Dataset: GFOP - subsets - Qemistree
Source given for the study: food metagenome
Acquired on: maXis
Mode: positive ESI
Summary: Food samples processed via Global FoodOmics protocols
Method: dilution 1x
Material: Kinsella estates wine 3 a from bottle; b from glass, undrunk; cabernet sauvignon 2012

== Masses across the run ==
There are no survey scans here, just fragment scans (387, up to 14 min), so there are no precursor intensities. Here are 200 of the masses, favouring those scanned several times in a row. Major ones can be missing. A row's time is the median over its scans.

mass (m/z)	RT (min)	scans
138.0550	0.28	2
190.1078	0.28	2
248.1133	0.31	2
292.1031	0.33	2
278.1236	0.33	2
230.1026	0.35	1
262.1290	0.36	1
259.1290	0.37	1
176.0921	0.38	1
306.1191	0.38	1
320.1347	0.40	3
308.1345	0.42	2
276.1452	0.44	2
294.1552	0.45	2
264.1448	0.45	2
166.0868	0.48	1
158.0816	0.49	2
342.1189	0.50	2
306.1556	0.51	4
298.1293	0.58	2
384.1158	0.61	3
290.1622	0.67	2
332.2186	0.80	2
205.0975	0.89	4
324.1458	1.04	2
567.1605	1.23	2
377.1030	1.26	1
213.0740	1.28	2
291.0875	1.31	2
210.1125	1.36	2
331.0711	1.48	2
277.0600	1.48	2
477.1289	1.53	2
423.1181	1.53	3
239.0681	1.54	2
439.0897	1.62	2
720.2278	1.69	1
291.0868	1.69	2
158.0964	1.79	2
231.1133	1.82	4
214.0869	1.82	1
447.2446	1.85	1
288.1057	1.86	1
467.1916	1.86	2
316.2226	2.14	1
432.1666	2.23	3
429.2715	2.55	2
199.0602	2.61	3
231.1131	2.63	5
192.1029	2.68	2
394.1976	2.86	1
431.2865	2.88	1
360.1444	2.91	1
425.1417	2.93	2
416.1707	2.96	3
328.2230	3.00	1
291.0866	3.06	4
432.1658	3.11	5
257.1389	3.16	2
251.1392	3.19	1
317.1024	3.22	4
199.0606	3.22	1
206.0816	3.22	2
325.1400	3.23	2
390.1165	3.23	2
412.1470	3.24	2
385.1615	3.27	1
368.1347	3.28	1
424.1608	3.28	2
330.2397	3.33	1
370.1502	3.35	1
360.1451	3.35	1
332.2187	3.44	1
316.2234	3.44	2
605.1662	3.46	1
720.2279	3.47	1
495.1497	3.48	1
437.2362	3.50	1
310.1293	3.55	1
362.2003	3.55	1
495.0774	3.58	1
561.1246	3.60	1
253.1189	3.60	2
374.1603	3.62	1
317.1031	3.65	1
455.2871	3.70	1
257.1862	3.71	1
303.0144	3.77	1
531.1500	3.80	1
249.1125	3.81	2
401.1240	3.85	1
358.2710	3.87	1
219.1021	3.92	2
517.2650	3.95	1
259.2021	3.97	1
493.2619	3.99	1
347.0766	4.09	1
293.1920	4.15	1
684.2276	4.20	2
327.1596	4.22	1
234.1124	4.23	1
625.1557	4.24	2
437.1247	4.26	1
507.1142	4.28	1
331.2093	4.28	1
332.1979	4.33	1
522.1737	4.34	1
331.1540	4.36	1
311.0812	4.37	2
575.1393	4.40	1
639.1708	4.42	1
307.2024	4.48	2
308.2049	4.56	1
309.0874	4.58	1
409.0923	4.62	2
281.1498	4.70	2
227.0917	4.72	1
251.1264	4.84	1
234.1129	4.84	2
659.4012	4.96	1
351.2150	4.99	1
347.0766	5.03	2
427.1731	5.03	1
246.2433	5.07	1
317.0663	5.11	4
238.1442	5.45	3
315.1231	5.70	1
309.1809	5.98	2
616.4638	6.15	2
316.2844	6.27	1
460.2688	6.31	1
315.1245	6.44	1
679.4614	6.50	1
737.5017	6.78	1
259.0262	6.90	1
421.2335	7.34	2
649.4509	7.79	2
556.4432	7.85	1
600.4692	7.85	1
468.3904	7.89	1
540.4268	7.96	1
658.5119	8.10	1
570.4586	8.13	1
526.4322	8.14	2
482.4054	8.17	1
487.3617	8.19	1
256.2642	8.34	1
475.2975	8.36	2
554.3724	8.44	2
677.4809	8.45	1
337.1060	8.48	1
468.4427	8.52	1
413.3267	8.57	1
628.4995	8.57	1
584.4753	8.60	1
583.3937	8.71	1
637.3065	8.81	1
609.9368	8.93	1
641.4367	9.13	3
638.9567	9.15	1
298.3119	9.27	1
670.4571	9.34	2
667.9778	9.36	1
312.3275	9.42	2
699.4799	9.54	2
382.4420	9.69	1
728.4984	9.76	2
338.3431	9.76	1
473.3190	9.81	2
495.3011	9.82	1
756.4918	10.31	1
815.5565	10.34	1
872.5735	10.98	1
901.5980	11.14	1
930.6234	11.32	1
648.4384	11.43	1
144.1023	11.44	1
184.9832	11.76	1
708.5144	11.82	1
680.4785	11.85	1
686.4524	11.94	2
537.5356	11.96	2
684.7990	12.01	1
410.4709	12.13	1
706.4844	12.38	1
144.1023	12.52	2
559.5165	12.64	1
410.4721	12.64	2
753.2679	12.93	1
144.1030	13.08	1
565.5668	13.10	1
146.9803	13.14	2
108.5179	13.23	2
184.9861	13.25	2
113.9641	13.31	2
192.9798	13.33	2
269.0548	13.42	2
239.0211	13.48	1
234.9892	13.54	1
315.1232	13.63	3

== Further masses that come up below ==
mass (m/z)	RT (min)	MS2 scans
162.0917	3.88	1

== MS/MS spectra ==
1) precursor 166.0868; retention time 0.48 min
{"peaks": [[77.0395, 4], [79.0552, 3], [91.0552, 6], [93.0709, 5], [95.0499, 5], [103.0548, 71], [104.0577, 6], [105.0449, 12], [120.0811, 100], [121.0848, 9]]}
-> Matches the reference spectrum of Phenylalanine. Formula C9H11NO2, ion [M+H]+, structure NC(Cc1ccccc1)C(=O)O. No standard was run, so an isomer is possible.
Peaks:
- 120.0811 = C8H10N+ phenylalanine immonium
- 103.0548 = C8H7+
- 95.0499 = C6H7O+
- 93.0709 = C7H9+ (*Cc1ccccc1)
- 91.0552 = C7H7+ benzyl/tropylium
- 79.0552 = C6H7+ (*c1ccccc1)

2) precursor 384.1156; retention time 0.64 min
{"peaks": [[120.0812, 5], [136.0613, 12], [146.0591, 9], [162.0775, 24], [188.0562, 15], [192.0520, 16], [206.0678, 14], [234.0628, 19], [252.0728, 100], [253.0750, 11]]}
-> S-N6-succinyladenosine, C14H17N5O8, [M+H]+, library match (level 2). SMILES O=C(O)CC(Nc1ncnc2c1ncn2C1OC(CO)C(O)C1O)C(=O)O.
Peaks:
- 252.0728 = C9H10N5O4+ (*n1cnc2c(NC(CC(=O)O)C(=O)O)ncnc21)
- 234.0628 = C9H8N5O3+
- 206.0678 = C8H8N5O2+
- 192.0520 = C7H6N5O2+
- 162.0775 = C7H8N5+

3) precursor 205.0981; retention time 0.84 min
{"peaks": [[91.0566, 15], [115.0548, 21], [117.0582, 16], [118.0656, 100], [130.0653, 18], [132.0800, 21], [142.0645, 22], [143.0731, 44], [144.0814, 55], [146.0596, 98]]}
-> Tryptophan, C11H12N2O2, [M+H]+, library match (level 2). SMILES NC(Cc1c[nH]c2ccccc12)C(=O)O A positional isomer or stereoisomer could give the same spectrum.
Peaks:
- 146.0596 = C9H8NO+
- 144.0814 = C10H10N+
- 143.0731 = C10H9N+•
- 142.0645 = C10H8N+
- 132.0800 = C9H10N+ (*Cc1c[nH]c2ccccc12)
- 130.0653 = C9H8N+ indolylmethyl (quinolinium)
- 118.0656 = C8H8N+ (*c1c[nH]c2ccccc12)
- 117.0582 = C8H7N+•
- 115.0548 = C9H7+

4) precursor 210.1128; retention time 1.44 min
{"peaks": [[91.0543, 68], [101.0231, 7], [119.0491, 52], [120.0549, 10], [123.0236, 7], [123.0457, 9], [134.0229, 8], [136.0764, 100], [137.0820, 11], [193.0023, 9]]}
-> [M+H]+ of C11H15NO3: Tyrosine ethyl ester, CCOC(=O)C(N)Cc1ccc(O)cc1. Confidence 0.92. Class: Carboxylic acids and derivatives.
Peaks:
- 136.0764 = C8H10NO+ tyrosine immonium
- 119.0491 = C8H7O+
- 101.0231 = C4H5O3+
- 91.0543 = C7H7+ benzyl/tropylium
Structure candidates for C11H15NO3 [M+H]+, most likely first:
- 0.92 Tyrosine ethyl ester, CCOC(=O)C(N)Cc1ccc(O)cc1
- 0.08 none of these

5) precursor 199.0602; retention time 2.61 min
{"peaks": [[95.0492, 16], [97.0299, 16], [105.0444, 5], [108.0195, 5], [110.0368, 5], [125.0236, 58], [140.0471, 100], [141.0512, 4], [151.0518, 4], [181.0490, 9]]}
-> C9H10O5, [M+H]+: Syringic acid or an isomer (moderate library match). COc1cc(C(=O)O)cc(OC)c1O.
Peaks:
- 181.0490 = C9H9O4+
- 140.0471 = C7H8O3+•
- 125.0236 = C6H5O3+
- 95.0492 = C6H7O+

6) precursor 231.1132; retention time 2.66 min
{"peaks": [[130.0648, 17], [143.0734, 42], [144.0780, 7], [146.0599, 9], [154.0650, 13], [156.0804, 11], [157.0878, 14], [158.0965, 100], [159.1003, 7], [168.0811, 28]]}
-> Level 2: Tetrahydroharman-3-carboxylic acid | C13H14N2O2 | [M+H]+ | CC1NC(C(=O)O)Cc2c1[nH]c1ccccc21 Isomers are not excluded.
Peaks:
- 168.0811 = C12H10N+
- 158.0965 = C11H12N+
- 156.0804 = C11H10N+
- 154.0650 = C11H8N+
- 146.0599 = C9H8NO+
- 143.0734 = C10H9N+•
- 130.0648 = C9H8N+ indolylmethyl (quinolinium)

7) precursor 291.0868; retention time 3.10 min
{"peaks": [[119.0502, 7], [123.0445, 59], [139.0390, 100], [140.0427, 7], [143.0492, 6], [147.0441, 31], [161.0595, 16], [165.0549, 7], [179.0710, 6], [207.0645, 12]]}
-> C15H14O6, seen as [M+H]+. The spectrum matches epicatechin, Oc1cc(O)c2c(c1)OC(c1ccc(O)c(O)c1)C(O)C2 (MSI level 2). Ambiguous: 3`,4,4`,5,7-Pentahydroxyflavan (Oc1cc(O)c2c(c1)OC(c1ccc(O)c(O)c1)CC2O) fits too.
Peaks:
- 179.0710 = C10H11O3+
- 165.0549 = C9H9O3+
- 161.0595 = C10H9O2+
- 147.0441 = C9H7O2+
- 143.0492 = C10H7O+
- 139.0390 = C7H7O3+
- 123.0445 = C7H7O2+
- 119.0502 = C8H7O+

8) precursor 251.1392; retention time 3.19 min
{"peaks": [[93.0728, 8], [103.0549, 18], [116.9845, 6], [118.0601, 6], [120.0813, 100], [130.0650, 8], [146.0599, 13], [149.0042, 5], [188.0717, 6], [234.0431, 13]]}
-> [M+H]+ of C13H18N2O3; a weak lead is 2-[[(2S)-2-aminobutanoyl]amino]-3-phenylpropanoic acid, CCC(N)C(=O)NC(Cc1ccccc1)C(=O)O or something close to it. Confidence 0.50.
Peaks:
- 188.0717 = C11H10NO2+
- 146.0599 = C9H8NO+
- 130.0650 = C9H8N+
- 120.0813 = C8H10N+
- 103.0549 = C8H7+

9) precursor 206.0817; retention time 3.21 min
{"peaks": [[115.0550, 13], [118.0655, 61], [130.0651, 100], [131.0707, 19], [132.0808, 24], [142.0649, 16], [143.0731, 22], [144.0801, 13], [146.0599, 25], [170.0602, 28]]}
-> [M+H]+, C11H11NO3, O=C(O)C(O)Cc1c[nH]c2ccccc12, Indolelactic acid [level 2].
Peaks:
- 170.0602 = C11H8NO+
- 146.0599 = C9H8NO+
- 144.0801 = C10H10N+
- 143.0731 = C10H9N+•
- 142.0649 = C10H8N+
- 132.0808 = C9H10N+ (*Cc1c[nH]c2ccccc12)
- 130.0651 = C9H8N+ indolylmethyl (quinolinium)
- 118.0655 = C8H8N+ (*c1c[nH]c2ccccc12)
- 115.0550 = C9H7+

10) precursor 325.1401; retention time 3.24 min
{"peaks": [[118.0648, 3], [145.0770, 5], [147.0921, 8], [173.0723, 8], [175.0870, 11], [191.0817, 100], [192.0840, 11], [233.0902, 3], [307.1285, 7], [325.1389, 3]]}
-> Likely Quinoxalinedione + 2Methyl +, Cc1cc2[nH]c(=O)c(=O)n(CC(O)C(O)C(O)CO)c2cc1C (C15H20N2O6, [M+H]+). Confidence 0.78.
Peaks:
- 325.1389 = C15H21N2O6+ (precursor)
- 307.1285 = C15H19N2O5+
- 191.0817 = C10H11N2O2+ (*n1c(=O)c(=O)[nH]c2cc(C)c(C)cc21)
- 175.0870 = C10H11N2O+
- 147.0921 = C9H11N2+
- 145.0770 = C9H9N2+
Structure candidates for C15H20N2O6 [M+H]+, most likely first:
- 0.78 Quinoxalinedione + 2Methyl +, Cc1cc2[nH]c(=O)c(=O)n(CC(O)C(O)C(O)CO)c2cc1C
- 0.05 Cc1cc2[nH]c(=O)c(=O)[nH]c2c(CC(O)C(O)C(O)CO)c1C
- 0.17 none of these

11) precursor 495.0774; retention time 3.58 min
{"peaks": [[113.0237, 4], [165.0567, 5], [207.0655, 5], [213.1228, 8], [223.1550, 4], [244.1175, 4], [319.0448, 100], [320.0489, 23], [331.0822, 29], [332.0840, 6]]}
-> [M+H]+ of C21H18O14; a weak lead is Myricetin 3-glucuronide, O=C(O)C1OC(Oc2c(-c3cc(O)c(O)c(O)c3)oc3cc(O)cc(O)c3c2=O)C(O)C(O)C1O or something close to it. Confidence 0.51.
Peaks:
- 331.0822 = C17H15O7+
- 319.0448 = C15H11O8+
- 207.0655 = C11H11O4+
- 113.0237 = C5H5O3+
Structure candidates for C21H18O14 [M+H]+, most likely first:
- 0.13 Myricetin 3-glucuronide, O=C(O)C1OC(Oc2c(-c3cc(O)c(O)c(O)c3)oc3cc(O)cc(O)c3c2=O)C(O)C(O)C1O
- 0.87 none of these

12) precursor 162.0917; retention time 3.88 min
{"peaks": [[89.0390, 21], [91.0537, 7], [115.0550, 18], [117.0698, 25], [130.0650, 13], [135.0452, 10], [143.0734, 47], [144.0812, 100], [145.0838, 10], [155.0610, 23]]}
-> Likely Indole-3-ethanol, OCCc1c[nH]c2ccccc12 (C10H11NO, [M+H]+). Confidence 0.75.
Peaks:
- 144.0812 = C10H10N+
- 143.0734 = C10H9N+•
- 130.0650 = C9H8N+ indolylmethyl (quinolinium)
- 117.0698 = C9H9+
- 115.0550 = C9H7+
- 91.0537 = C7H7+
- 89.0390 = C7H5+
Structure candidates for C10H11NO [M+H]+, most likely first:
- 0.75 Indole-3-ethanol, OCCc1c[nH]c2ccccc12
- 0.25 none of these

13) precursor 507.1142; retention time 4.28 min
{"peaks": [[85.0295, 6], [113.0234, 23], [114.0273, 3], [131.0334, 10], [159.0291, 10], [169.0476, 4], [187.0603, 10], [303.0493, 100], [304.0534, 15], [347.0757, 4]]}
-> [M+H]+ of C23H22O13; a weak lead is CCOC(=O)C1OC(Oc2c(-c3ccc(O)c(O)c3)oc3cc(O)cc(O)c3c2=O)C(O)C(O)C1O or something close to it. Confidence 0.51.
Peaks:
- 303.0493 = C15H11O7+
- 187.0603 = C8H11O5+
- 159.0291 = C6H7O5+
- 131.0334 = C5H7O4+
- 113.0234 = C5H5O3+
- 85.0295 = C4H5O2+
Structure candidates for C23H22O13 [M+H]+, most likely first:
- 0.25 CCOC(=O)C1OC(Oc2c(-c3ccc(O)c(O)c3)oc3cc(O)cc(O)c3c2=O)C(O)C(O)C1O
- 0.75 none of these

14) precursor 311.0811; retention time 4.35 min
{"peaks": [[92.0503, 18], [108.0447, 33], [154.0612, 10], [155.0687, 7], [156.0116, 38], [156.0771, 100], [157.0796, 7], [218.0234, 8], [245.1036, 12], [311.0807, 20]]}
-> Likely Sulfadimethoxine, COc1cc(NS(=O)(=O)c2ccc(N)cc2)nc(OC)n1 (C12H14N4O4S, [M+H]+). Confidence 0.79. Class: Benzene and substituted derivatives.
Peaks:
- 311.0807 = C12H15N4O4S+ (precursor)
- 245.1036 = C12H13N4O2+
- 218.0234 = C6H8N3O4S+ (*S(=O)(=O)Nc1cc(OC)nc(OC)n1)
- 156.0771 = C6H10N3O2+ (*Nc1cc(OC)nc(OC)n1)
- 156.0116 = C6H6NO2S+ (*S(=O)(=O)c1ccc(N)cc1)
- 154.0612 = C6H8N3O2+ (*Nc1cc(OC)nc(OC)n1)
- 108.0447 = C6H6NO+
- 92.0503 = C6H6N+ (*c1ccc(N)cc1)
Structure candidates for C12H14N4O4S [M+H]+, most likely first:
- 0.79 Sulfadimethoxine, COc1cc(NS(=O)(=O)c2ccc(N)cc2)nc(OC)n1
- 0.09 sulphamoprine, COc1cc(OC)nc(NS(=O)(=O)c2ccc(N)cc2)n1
- 0.05 Sulfadoxine, COc1ncnc(NS(=O)(=O)c2ccc(N)cc2)c1OC
- 0.07 none of these

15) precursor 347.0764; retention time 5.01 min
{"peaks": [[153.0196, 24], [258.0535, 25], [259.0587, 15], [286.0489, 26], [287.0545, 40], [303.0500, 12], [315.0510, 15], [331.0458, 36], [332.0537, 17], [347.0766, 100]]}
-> [M+H]+ of C17H14O8: Syringetin, COc1cc(-c2oc3cc(O)cc(O)c3c(=O)c2O)cc(OC)c1O, or an isomer much like it. Confidence 1.00. Class: Flavonoids.
Peaks:
- 347.0766 = C17H15O8+ (precursor)
- 332.0537 = C16H12O8+•
- 331.0458 = C16H11O8+
- 315.0510 = C16H11O7+
- 303.0500 = C15H11O7+
- 287.0545 = C15H11O6+
- 258.0535 = C14H10O5+•
Structure candidates for C17H14O8 [M+H]+, most likely first:
- 0.14 Syringetin, COc1cc(-c2oc3cc(O)cc(O)c3c(=O)c2O)cc(OC)c1O
- 0.86 none of these

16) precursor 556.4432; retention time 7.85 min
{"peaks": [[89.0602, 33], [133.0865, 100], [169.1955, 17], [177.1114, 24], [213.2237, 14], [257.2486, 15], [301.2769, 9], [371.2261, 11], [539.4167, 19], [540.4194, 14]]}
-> [M+NH4]+ of C28H58O9; a weak lead is Octaethylene glycol monododecyl ether, CCCCCCCCCCCCOCCOCCOCCOCCOCCOCCOCCOCCO or something close to it. Confidence 0.55.
Peaks:
- 539.4167 = C28H59O9+
- 257.2486 = C16H33O2+
- 169.1955 = C12H25+
- 133.0865 = C6H13O3+
- 89.0602 = C4H9O2+

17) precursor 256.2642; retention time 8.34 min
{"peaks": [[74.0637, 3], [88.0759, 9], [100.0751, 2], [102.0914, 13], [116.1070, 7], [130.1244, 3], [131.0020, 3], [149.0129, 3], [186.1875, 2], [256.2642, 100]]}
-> [M+H]+ of C16H33NO; a weak lead is amylamine-C11:0, CCCCCCCCCCC(=O)NCCCCC or something close to it. This scan alone may not settle the call. Confidence 0.69.
Peaks:
- 256.2642 = C16H34NO+ (precursor)
- 116.1070 = C6H14NO+
- 102.0914 = C5H12NO+
- 100.0751 = C5H10NO+
- 88.0759 = C4H10NO+

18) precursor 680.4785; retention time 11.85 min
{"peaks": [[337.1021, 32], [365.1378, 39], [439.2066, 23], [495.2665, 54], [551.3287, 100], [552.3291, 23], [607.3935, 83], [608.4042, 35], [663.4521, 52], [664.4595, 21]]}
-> Likely Tris(2,4-di-tert-butylphenyl)phosphate, CC(C)(C)c1ccc(OP(=O)(Oc2ccc(C(C)(C)C)cc2C(C)(C)C)Oc2ccc(C(C)(C)C)cc2C(C)(C)C)c(C(C)(C)C)c1 (C42H63O4P, [M+NH4]+).

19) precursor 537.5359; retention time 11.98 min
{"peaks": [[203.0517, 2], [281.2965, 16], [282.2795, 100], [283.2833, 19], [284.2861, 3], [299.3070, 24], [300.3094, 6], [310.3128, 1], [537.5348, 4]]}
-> [M+H]+ of C34H68N2O2; a weak lead is N-[2-(hexadecanoylamino)ethyl]hexadecanamide, CCCCCCCCCCCCCCCC(=O)NCCNC(=O)CCCCCCCCCCCCCCC or something close to it. Confidence 0.68.
Peaks:
- 537.5348 = C34H69N2O2+ (precursor)
- 299.3070 = C18H39N2O+
- 282.2795 = C18H36NO+
- 281.2965 = C18H37N2+

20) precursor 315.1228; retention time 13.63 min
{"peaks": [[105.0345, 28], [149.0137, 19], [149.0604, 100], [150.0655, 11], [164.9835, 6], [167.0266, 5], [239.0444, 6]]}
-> [M+H]+ of C18H18O5: Diethylene glycol dibenzoate, O=C(OCCOCCOC(=O)c1ccccc1)c1ccccc1, or an isomer much like it. Confidence 0.94.
Peaks:
- 149.0604 = C9H9O2+
- 105.0345 = C7H5O+
Structure candidates for C18H18O5 [M+H]+, most likely first:
- 0.41 Diethylene glycol dibenzoate, O=C(OCCOCCOC(=O)c1ccccc1)c1ccccc1
- 0.59 none of these

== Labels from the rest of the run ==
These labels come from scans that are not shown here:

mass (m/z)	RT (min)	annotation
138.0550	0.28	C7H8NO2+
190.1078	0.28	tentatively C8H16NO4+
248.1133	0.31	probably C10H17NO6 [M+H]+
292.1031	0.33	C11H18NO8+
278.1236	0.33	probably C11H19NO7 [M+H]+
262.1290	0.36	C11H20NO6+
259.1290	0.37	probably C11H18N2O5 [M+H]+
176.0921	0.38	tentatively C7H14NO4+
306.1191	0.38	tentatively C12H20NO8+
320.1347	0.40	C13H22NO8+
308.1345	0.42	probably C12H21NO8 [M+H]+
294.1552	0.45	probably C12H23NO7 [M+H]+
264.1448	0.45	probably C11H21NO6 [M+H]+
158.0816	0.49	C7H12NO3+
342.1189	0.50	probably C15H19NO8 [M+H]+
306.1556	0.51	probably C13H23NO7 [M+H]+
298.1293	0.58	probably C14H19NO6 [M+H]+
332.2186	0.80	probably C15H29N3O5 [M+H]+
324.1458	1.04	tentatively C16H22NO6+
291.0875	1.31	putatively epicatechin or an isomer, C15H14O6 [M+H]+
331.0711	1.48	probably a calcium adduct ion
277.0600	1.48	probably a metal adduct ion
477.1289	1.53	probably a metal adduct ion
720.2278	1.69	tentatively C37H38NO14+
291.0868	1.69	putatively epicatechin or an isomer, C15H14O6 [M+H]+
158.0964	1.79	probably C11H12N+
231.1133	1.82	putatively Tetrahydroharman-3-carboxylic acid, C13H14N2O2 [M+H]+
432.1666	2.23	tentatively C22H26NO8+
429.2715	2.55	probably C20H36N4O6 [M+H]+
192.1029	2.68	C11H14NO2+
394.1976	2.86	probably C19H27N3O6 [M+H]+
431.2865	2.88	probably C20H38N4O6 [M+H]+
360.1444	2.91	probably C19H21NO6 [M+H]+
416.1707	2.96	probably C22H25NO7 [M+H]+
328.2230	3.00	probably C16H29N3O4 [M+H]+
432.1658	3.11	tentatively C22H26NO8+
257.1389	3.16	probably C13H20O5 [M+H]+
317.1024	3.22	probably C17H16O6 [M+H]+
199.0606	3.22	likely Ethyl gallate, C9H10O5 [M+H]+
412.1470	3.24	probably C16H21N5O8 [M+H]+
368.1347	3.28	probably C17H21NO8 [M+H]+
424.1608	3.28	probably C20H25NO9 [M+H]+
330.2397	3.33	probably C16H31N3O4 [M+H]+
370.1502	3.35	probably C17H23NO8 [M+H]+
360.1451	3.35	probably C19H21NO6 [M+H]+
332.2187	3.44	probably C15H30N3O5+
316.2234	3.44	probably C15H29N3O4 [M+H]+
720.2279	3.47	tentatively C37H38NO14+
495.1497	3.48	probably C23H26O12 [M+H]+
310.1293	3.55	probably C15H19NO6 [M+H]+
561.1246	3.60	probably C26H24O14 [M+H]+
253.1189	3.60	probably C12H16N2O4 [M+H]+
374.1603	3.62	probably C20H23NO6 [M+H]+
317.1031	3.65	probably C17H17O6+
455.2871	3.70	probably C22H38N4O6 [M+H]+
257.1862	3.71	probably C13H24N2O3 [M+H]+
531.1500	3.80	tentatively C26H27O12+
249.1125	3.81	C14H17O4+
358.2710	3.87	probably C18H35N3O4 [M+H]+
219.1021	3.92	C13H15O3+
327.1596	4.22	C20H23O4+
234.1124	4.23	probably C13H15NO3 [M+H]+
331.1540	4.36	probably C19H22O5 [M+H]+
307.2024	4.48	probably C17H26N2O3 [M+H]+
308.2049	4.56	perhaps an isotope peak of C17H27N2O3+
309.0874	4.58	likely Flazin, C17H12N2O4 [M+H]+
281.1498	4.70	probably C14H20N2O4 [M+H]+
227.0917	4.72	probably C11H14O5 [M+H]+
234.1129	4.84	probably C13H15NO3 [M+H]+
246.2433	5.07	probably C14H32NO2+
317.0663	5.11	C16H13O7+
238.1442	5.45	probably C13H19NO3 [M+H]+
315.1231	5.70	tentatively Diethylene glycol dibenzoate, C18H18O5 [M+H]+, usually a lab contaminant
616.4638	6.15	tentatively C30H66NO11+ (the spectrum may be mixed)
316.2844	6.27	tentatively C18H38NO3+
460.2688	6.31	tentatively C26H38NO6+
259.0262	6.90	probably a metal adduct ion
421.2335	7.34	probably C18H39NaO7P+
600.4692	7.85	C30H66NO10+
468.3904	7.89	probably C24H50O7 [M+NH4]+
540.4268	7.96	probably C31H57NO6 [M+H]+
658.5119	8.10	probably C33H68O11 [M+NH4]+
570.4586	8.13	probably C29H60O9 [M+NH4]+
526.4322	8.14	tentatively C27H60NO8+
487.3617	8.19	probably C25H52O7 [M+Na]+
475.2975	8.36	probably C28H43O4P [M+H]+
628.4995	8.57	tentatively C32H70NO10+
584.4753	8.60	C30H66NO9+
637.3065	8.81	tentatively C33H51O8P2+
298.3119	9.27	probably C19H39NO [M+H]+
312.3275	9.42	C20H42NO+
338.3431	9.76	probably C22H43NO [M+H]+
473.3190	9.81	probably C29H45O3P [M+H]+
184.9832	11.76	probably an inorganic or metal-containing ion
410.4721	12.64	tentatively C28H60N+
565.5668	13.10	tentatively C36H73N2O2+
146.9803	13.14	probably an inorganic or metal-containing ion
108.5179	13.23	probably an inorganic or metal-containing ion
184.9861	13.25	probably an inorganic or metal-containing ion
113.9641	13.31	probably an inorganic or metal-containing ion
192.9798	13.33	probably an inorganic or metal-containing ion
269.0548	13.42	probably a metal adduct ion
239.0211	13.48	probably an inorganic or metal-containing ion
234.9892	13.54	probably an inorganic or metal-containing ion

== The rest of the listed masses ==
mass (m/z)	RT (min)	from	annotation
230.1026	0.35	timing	probably [M+H-H2O]+ of the molecule that gives 248.1133 (C10H17NO6)
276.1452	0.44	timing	probably [M+H-H2O]+ of the molecule that gives 294.1552 (C12H23NO7)
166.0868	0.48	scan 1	putatively Phenylalanine, C9H11NO2 [M+H]+
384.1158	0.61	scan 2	putatively S-N6-succinyladenosine, C14H17N5O8 [M+H]+
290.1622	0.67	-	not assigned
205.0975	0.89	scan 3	putatively Tryptophan, C11H12N2O2 [M+H]+
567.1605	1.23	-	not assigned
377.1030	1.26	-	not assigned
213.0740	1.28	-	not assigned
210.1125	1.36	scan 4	Tyrosine ethyl ester, C11H15NO3 [M+H]+
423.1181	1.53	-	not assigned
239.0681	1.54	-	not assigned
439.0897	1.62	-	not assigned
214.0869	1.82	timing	probably [M+H-NH3]+ of the molecule that gives 231.1133 (putatively Tetrahydroharman-3-carboxylic acid)
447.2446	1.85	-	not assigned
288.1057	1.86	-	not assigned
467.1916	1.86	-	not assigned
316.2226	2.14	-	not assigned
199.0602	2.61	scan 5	tentatively Syringic acid or an isomer, C9H10O5 [M+H]+
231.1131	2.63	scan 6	putatively Tetrahydroharman-3-carboxylic acid, C13H14N2O2 [M+H]+
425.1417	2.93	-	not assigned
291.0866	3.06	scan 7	putatively epicatechin or an isomer, C15H14O6 [M+H]+
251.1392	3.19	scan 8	tentatively 2-[[(2S)-2-aminobutanoyl]amino]-3-phenylpropanoic acid or an isomer, C13H18N2O3 [M+H]+
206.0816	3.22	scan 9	putatively Indolelactic acid, C11H11NO3 [M+H]+
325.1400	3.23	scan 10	likely Quinoxalinedione + 2Methyl +, C15H20N2O6 [M+H]+
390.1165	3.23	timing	probably [M+Na]+ of the molecule that gives 368.1347 (C17H21NO8)
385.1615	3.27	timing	probably [M+NH4]+ of the molecule that gives 368.1347 (C17H21NO8)
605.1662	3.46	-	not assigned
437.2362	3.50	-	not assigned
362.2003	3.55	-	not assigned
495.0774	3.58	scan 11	tentatively Myricetin 3-glucuronide or an isomer, C21H18O14 [M+H]+
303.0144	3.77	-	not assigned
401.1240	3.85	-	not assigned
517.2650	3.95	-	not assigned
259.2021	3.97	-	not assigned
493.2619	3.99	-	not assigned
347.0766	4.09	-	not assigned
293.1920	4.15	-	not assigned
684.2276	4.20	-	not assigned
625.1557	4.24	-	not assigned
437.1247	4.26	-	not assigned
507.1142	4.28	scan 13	tentatively CCOC(=O)C1OC(Oc2c(-c3ccc(O)c(O)c3)oc3cc(O)cc(O)c3c2=O)C(O)C(O)C1O or an isomer, C23H22O13 [M+H]+
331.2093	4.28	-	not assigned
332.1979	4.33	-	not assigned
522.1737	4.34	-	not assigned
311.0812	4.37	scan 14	likely Sulfadimethoxine, C12H14N4O4S [M+H]+, often an added standard
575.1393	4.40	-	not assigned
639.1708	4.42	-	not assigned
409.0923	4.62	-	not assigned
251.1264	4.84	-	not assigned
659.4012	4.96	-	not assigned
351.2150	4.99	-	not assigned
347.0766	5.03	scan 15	Syringetin or an isomer, C17H14O8 [M+H]+
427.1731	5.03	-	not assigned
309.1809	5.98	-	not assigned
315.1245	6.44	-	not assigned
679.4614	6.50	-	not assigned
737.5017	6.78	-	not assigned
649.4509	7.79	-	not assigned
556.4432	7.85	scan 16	tentatively Octaethylene glycol monododecyl ether or an isomer, C28H58O9 [M+NH4]+, usually a lab contaminant
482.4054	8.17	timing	probably [M+NH4]+ of the molecule that gives 487.3617 (C25H52O7)
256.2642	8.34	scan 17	tentatively amylamine-C11:0 or an isomer, C16H33NO [M+H]+
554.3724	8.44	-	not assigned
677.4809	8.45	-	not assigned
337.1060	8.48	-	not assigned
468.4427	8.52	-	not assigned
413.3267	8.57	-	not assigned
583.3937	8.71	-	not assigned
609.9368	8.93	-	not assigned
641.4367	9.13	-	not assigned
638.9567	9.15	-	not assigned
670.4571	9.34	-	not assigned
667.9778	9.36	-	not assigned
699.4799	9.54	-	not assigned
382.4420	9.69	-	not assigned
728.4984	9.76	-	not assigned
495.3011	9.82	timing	probably [M+Na]+ of the molecule that gives 473.3190 (C29H45O3P)
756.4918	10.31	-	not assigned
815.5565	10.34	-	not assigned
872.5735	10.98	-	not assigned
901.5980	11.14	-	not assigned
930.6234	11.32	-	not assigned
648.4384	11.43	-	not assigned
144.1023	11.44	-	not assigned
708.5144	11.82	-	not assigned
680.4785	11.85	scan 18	likely Tris(2,4-di-tert-butylphenyl)phosphate, C42H63O4P [M+NH4]+, usually a lab contaminant
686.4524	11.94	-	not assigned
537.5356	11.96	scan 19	tentatively N-[2-(hexadecanoylamino)ethyl]hexadecanamide or an isomer, C34H68N2O2 [M+H]+, usually a lab contaminant
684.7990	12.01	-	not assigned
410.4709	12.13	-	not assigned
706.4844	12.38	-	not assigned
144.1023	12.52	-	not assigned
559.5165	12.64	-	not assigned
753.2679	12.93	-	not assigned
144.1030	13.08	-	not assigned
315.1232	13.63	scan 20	Diethylene glycol dibenzoate or an isomer, C18H18O5 [M+H]+, usually a lab contaminant
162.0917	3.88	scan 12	likely Indole-3-ethanol, C10H11NO [M+H]+

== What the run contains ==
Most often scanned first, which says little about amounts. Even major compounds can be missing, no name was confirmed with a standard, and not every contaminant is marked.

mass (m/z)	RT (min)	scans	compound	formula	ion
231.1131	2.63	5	putatively Tetrahydroharman-3-carboxylic acid	C13H14N2O2	[M+H]+
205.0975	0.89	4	putatively Tryptophan	C11H12N2O2	[M+H]+
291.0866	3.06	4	putatively epicatechin or an isomer	C15H14O6	[M+H]+
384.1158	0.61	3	putatively S-N6-succinyladenosine	C14H17N5O8	[M+H]+
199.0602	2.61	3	tentatively Syringic acid or an isomer	C9H10O5	[M+H]+
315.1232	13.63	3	Diethylene glycol dibenzoate or an isomer, usually a lab contaminant	C18H18O5	[M+H]+
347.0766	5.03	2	Syringetin or an isomer	C17H14O8	[M+H]+
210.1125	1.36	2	Tyrosine ethyl ester	C11H15NO3	[M+H]+
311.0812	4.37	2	likely Sulfadimethoxine, often an added standard	C12H14N4O4S	[M+H]+
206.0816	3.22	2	putatively Indolelactic acid	C11H11NO3	[M+H]+
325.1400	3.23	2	likely Quinoxalinedione + 2Methyl +	C15H20N2O6	[M+H]+
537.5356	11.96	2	tentatively N-[2-(hexadecanoylamino)ethyl]hexadecanamide or an isomer, usually a lab contaminant	C34H68N2O2	[M+H]+
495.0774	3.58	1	tentatively Myricetin 3-glucuronide or an isomer	C21H18O14	[M+H]+
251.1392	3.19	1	tentatively 2-[[(2S)-2-aminobutanoyl]amino]-3-phenylpropanoic acid or an isomer	C13H18N2O3	[M+H]+
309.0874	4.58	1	likely Flazin	C17H12N2O4	[M+H]+
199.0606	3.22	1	likely Ethyl gallate	C9H10O5	[M+H]+
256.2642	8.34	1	tentatively amylamine-C11:0 or an isomer	C16H33NO	[M+H]+
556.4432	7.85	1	tentatively Octaethylene glycol monododecyl ether or an isomer, usually a lab contaminant	C28H58O9	[M+NH4]+
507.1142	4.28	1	tentatively CCOC(=O)C1OC(Oc2c(-c3ccc(O)c(O)c3)oc3cc(O)cc(O)c3c2=O)C(O)C(O)C1O or an isomer	C23H22O13	[M+H]+
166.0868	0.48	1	putatively Phenylalanine	C9H11NO2	[M+H]+
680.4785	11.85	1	likely Tris(2,4-di-tert-butylphenyl)phosphate, usually a lab contaminant	C42H63O4P	[M+NH4]+
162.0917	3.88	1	likely Indole-3-ethanol	C10H11NO	[M+H]+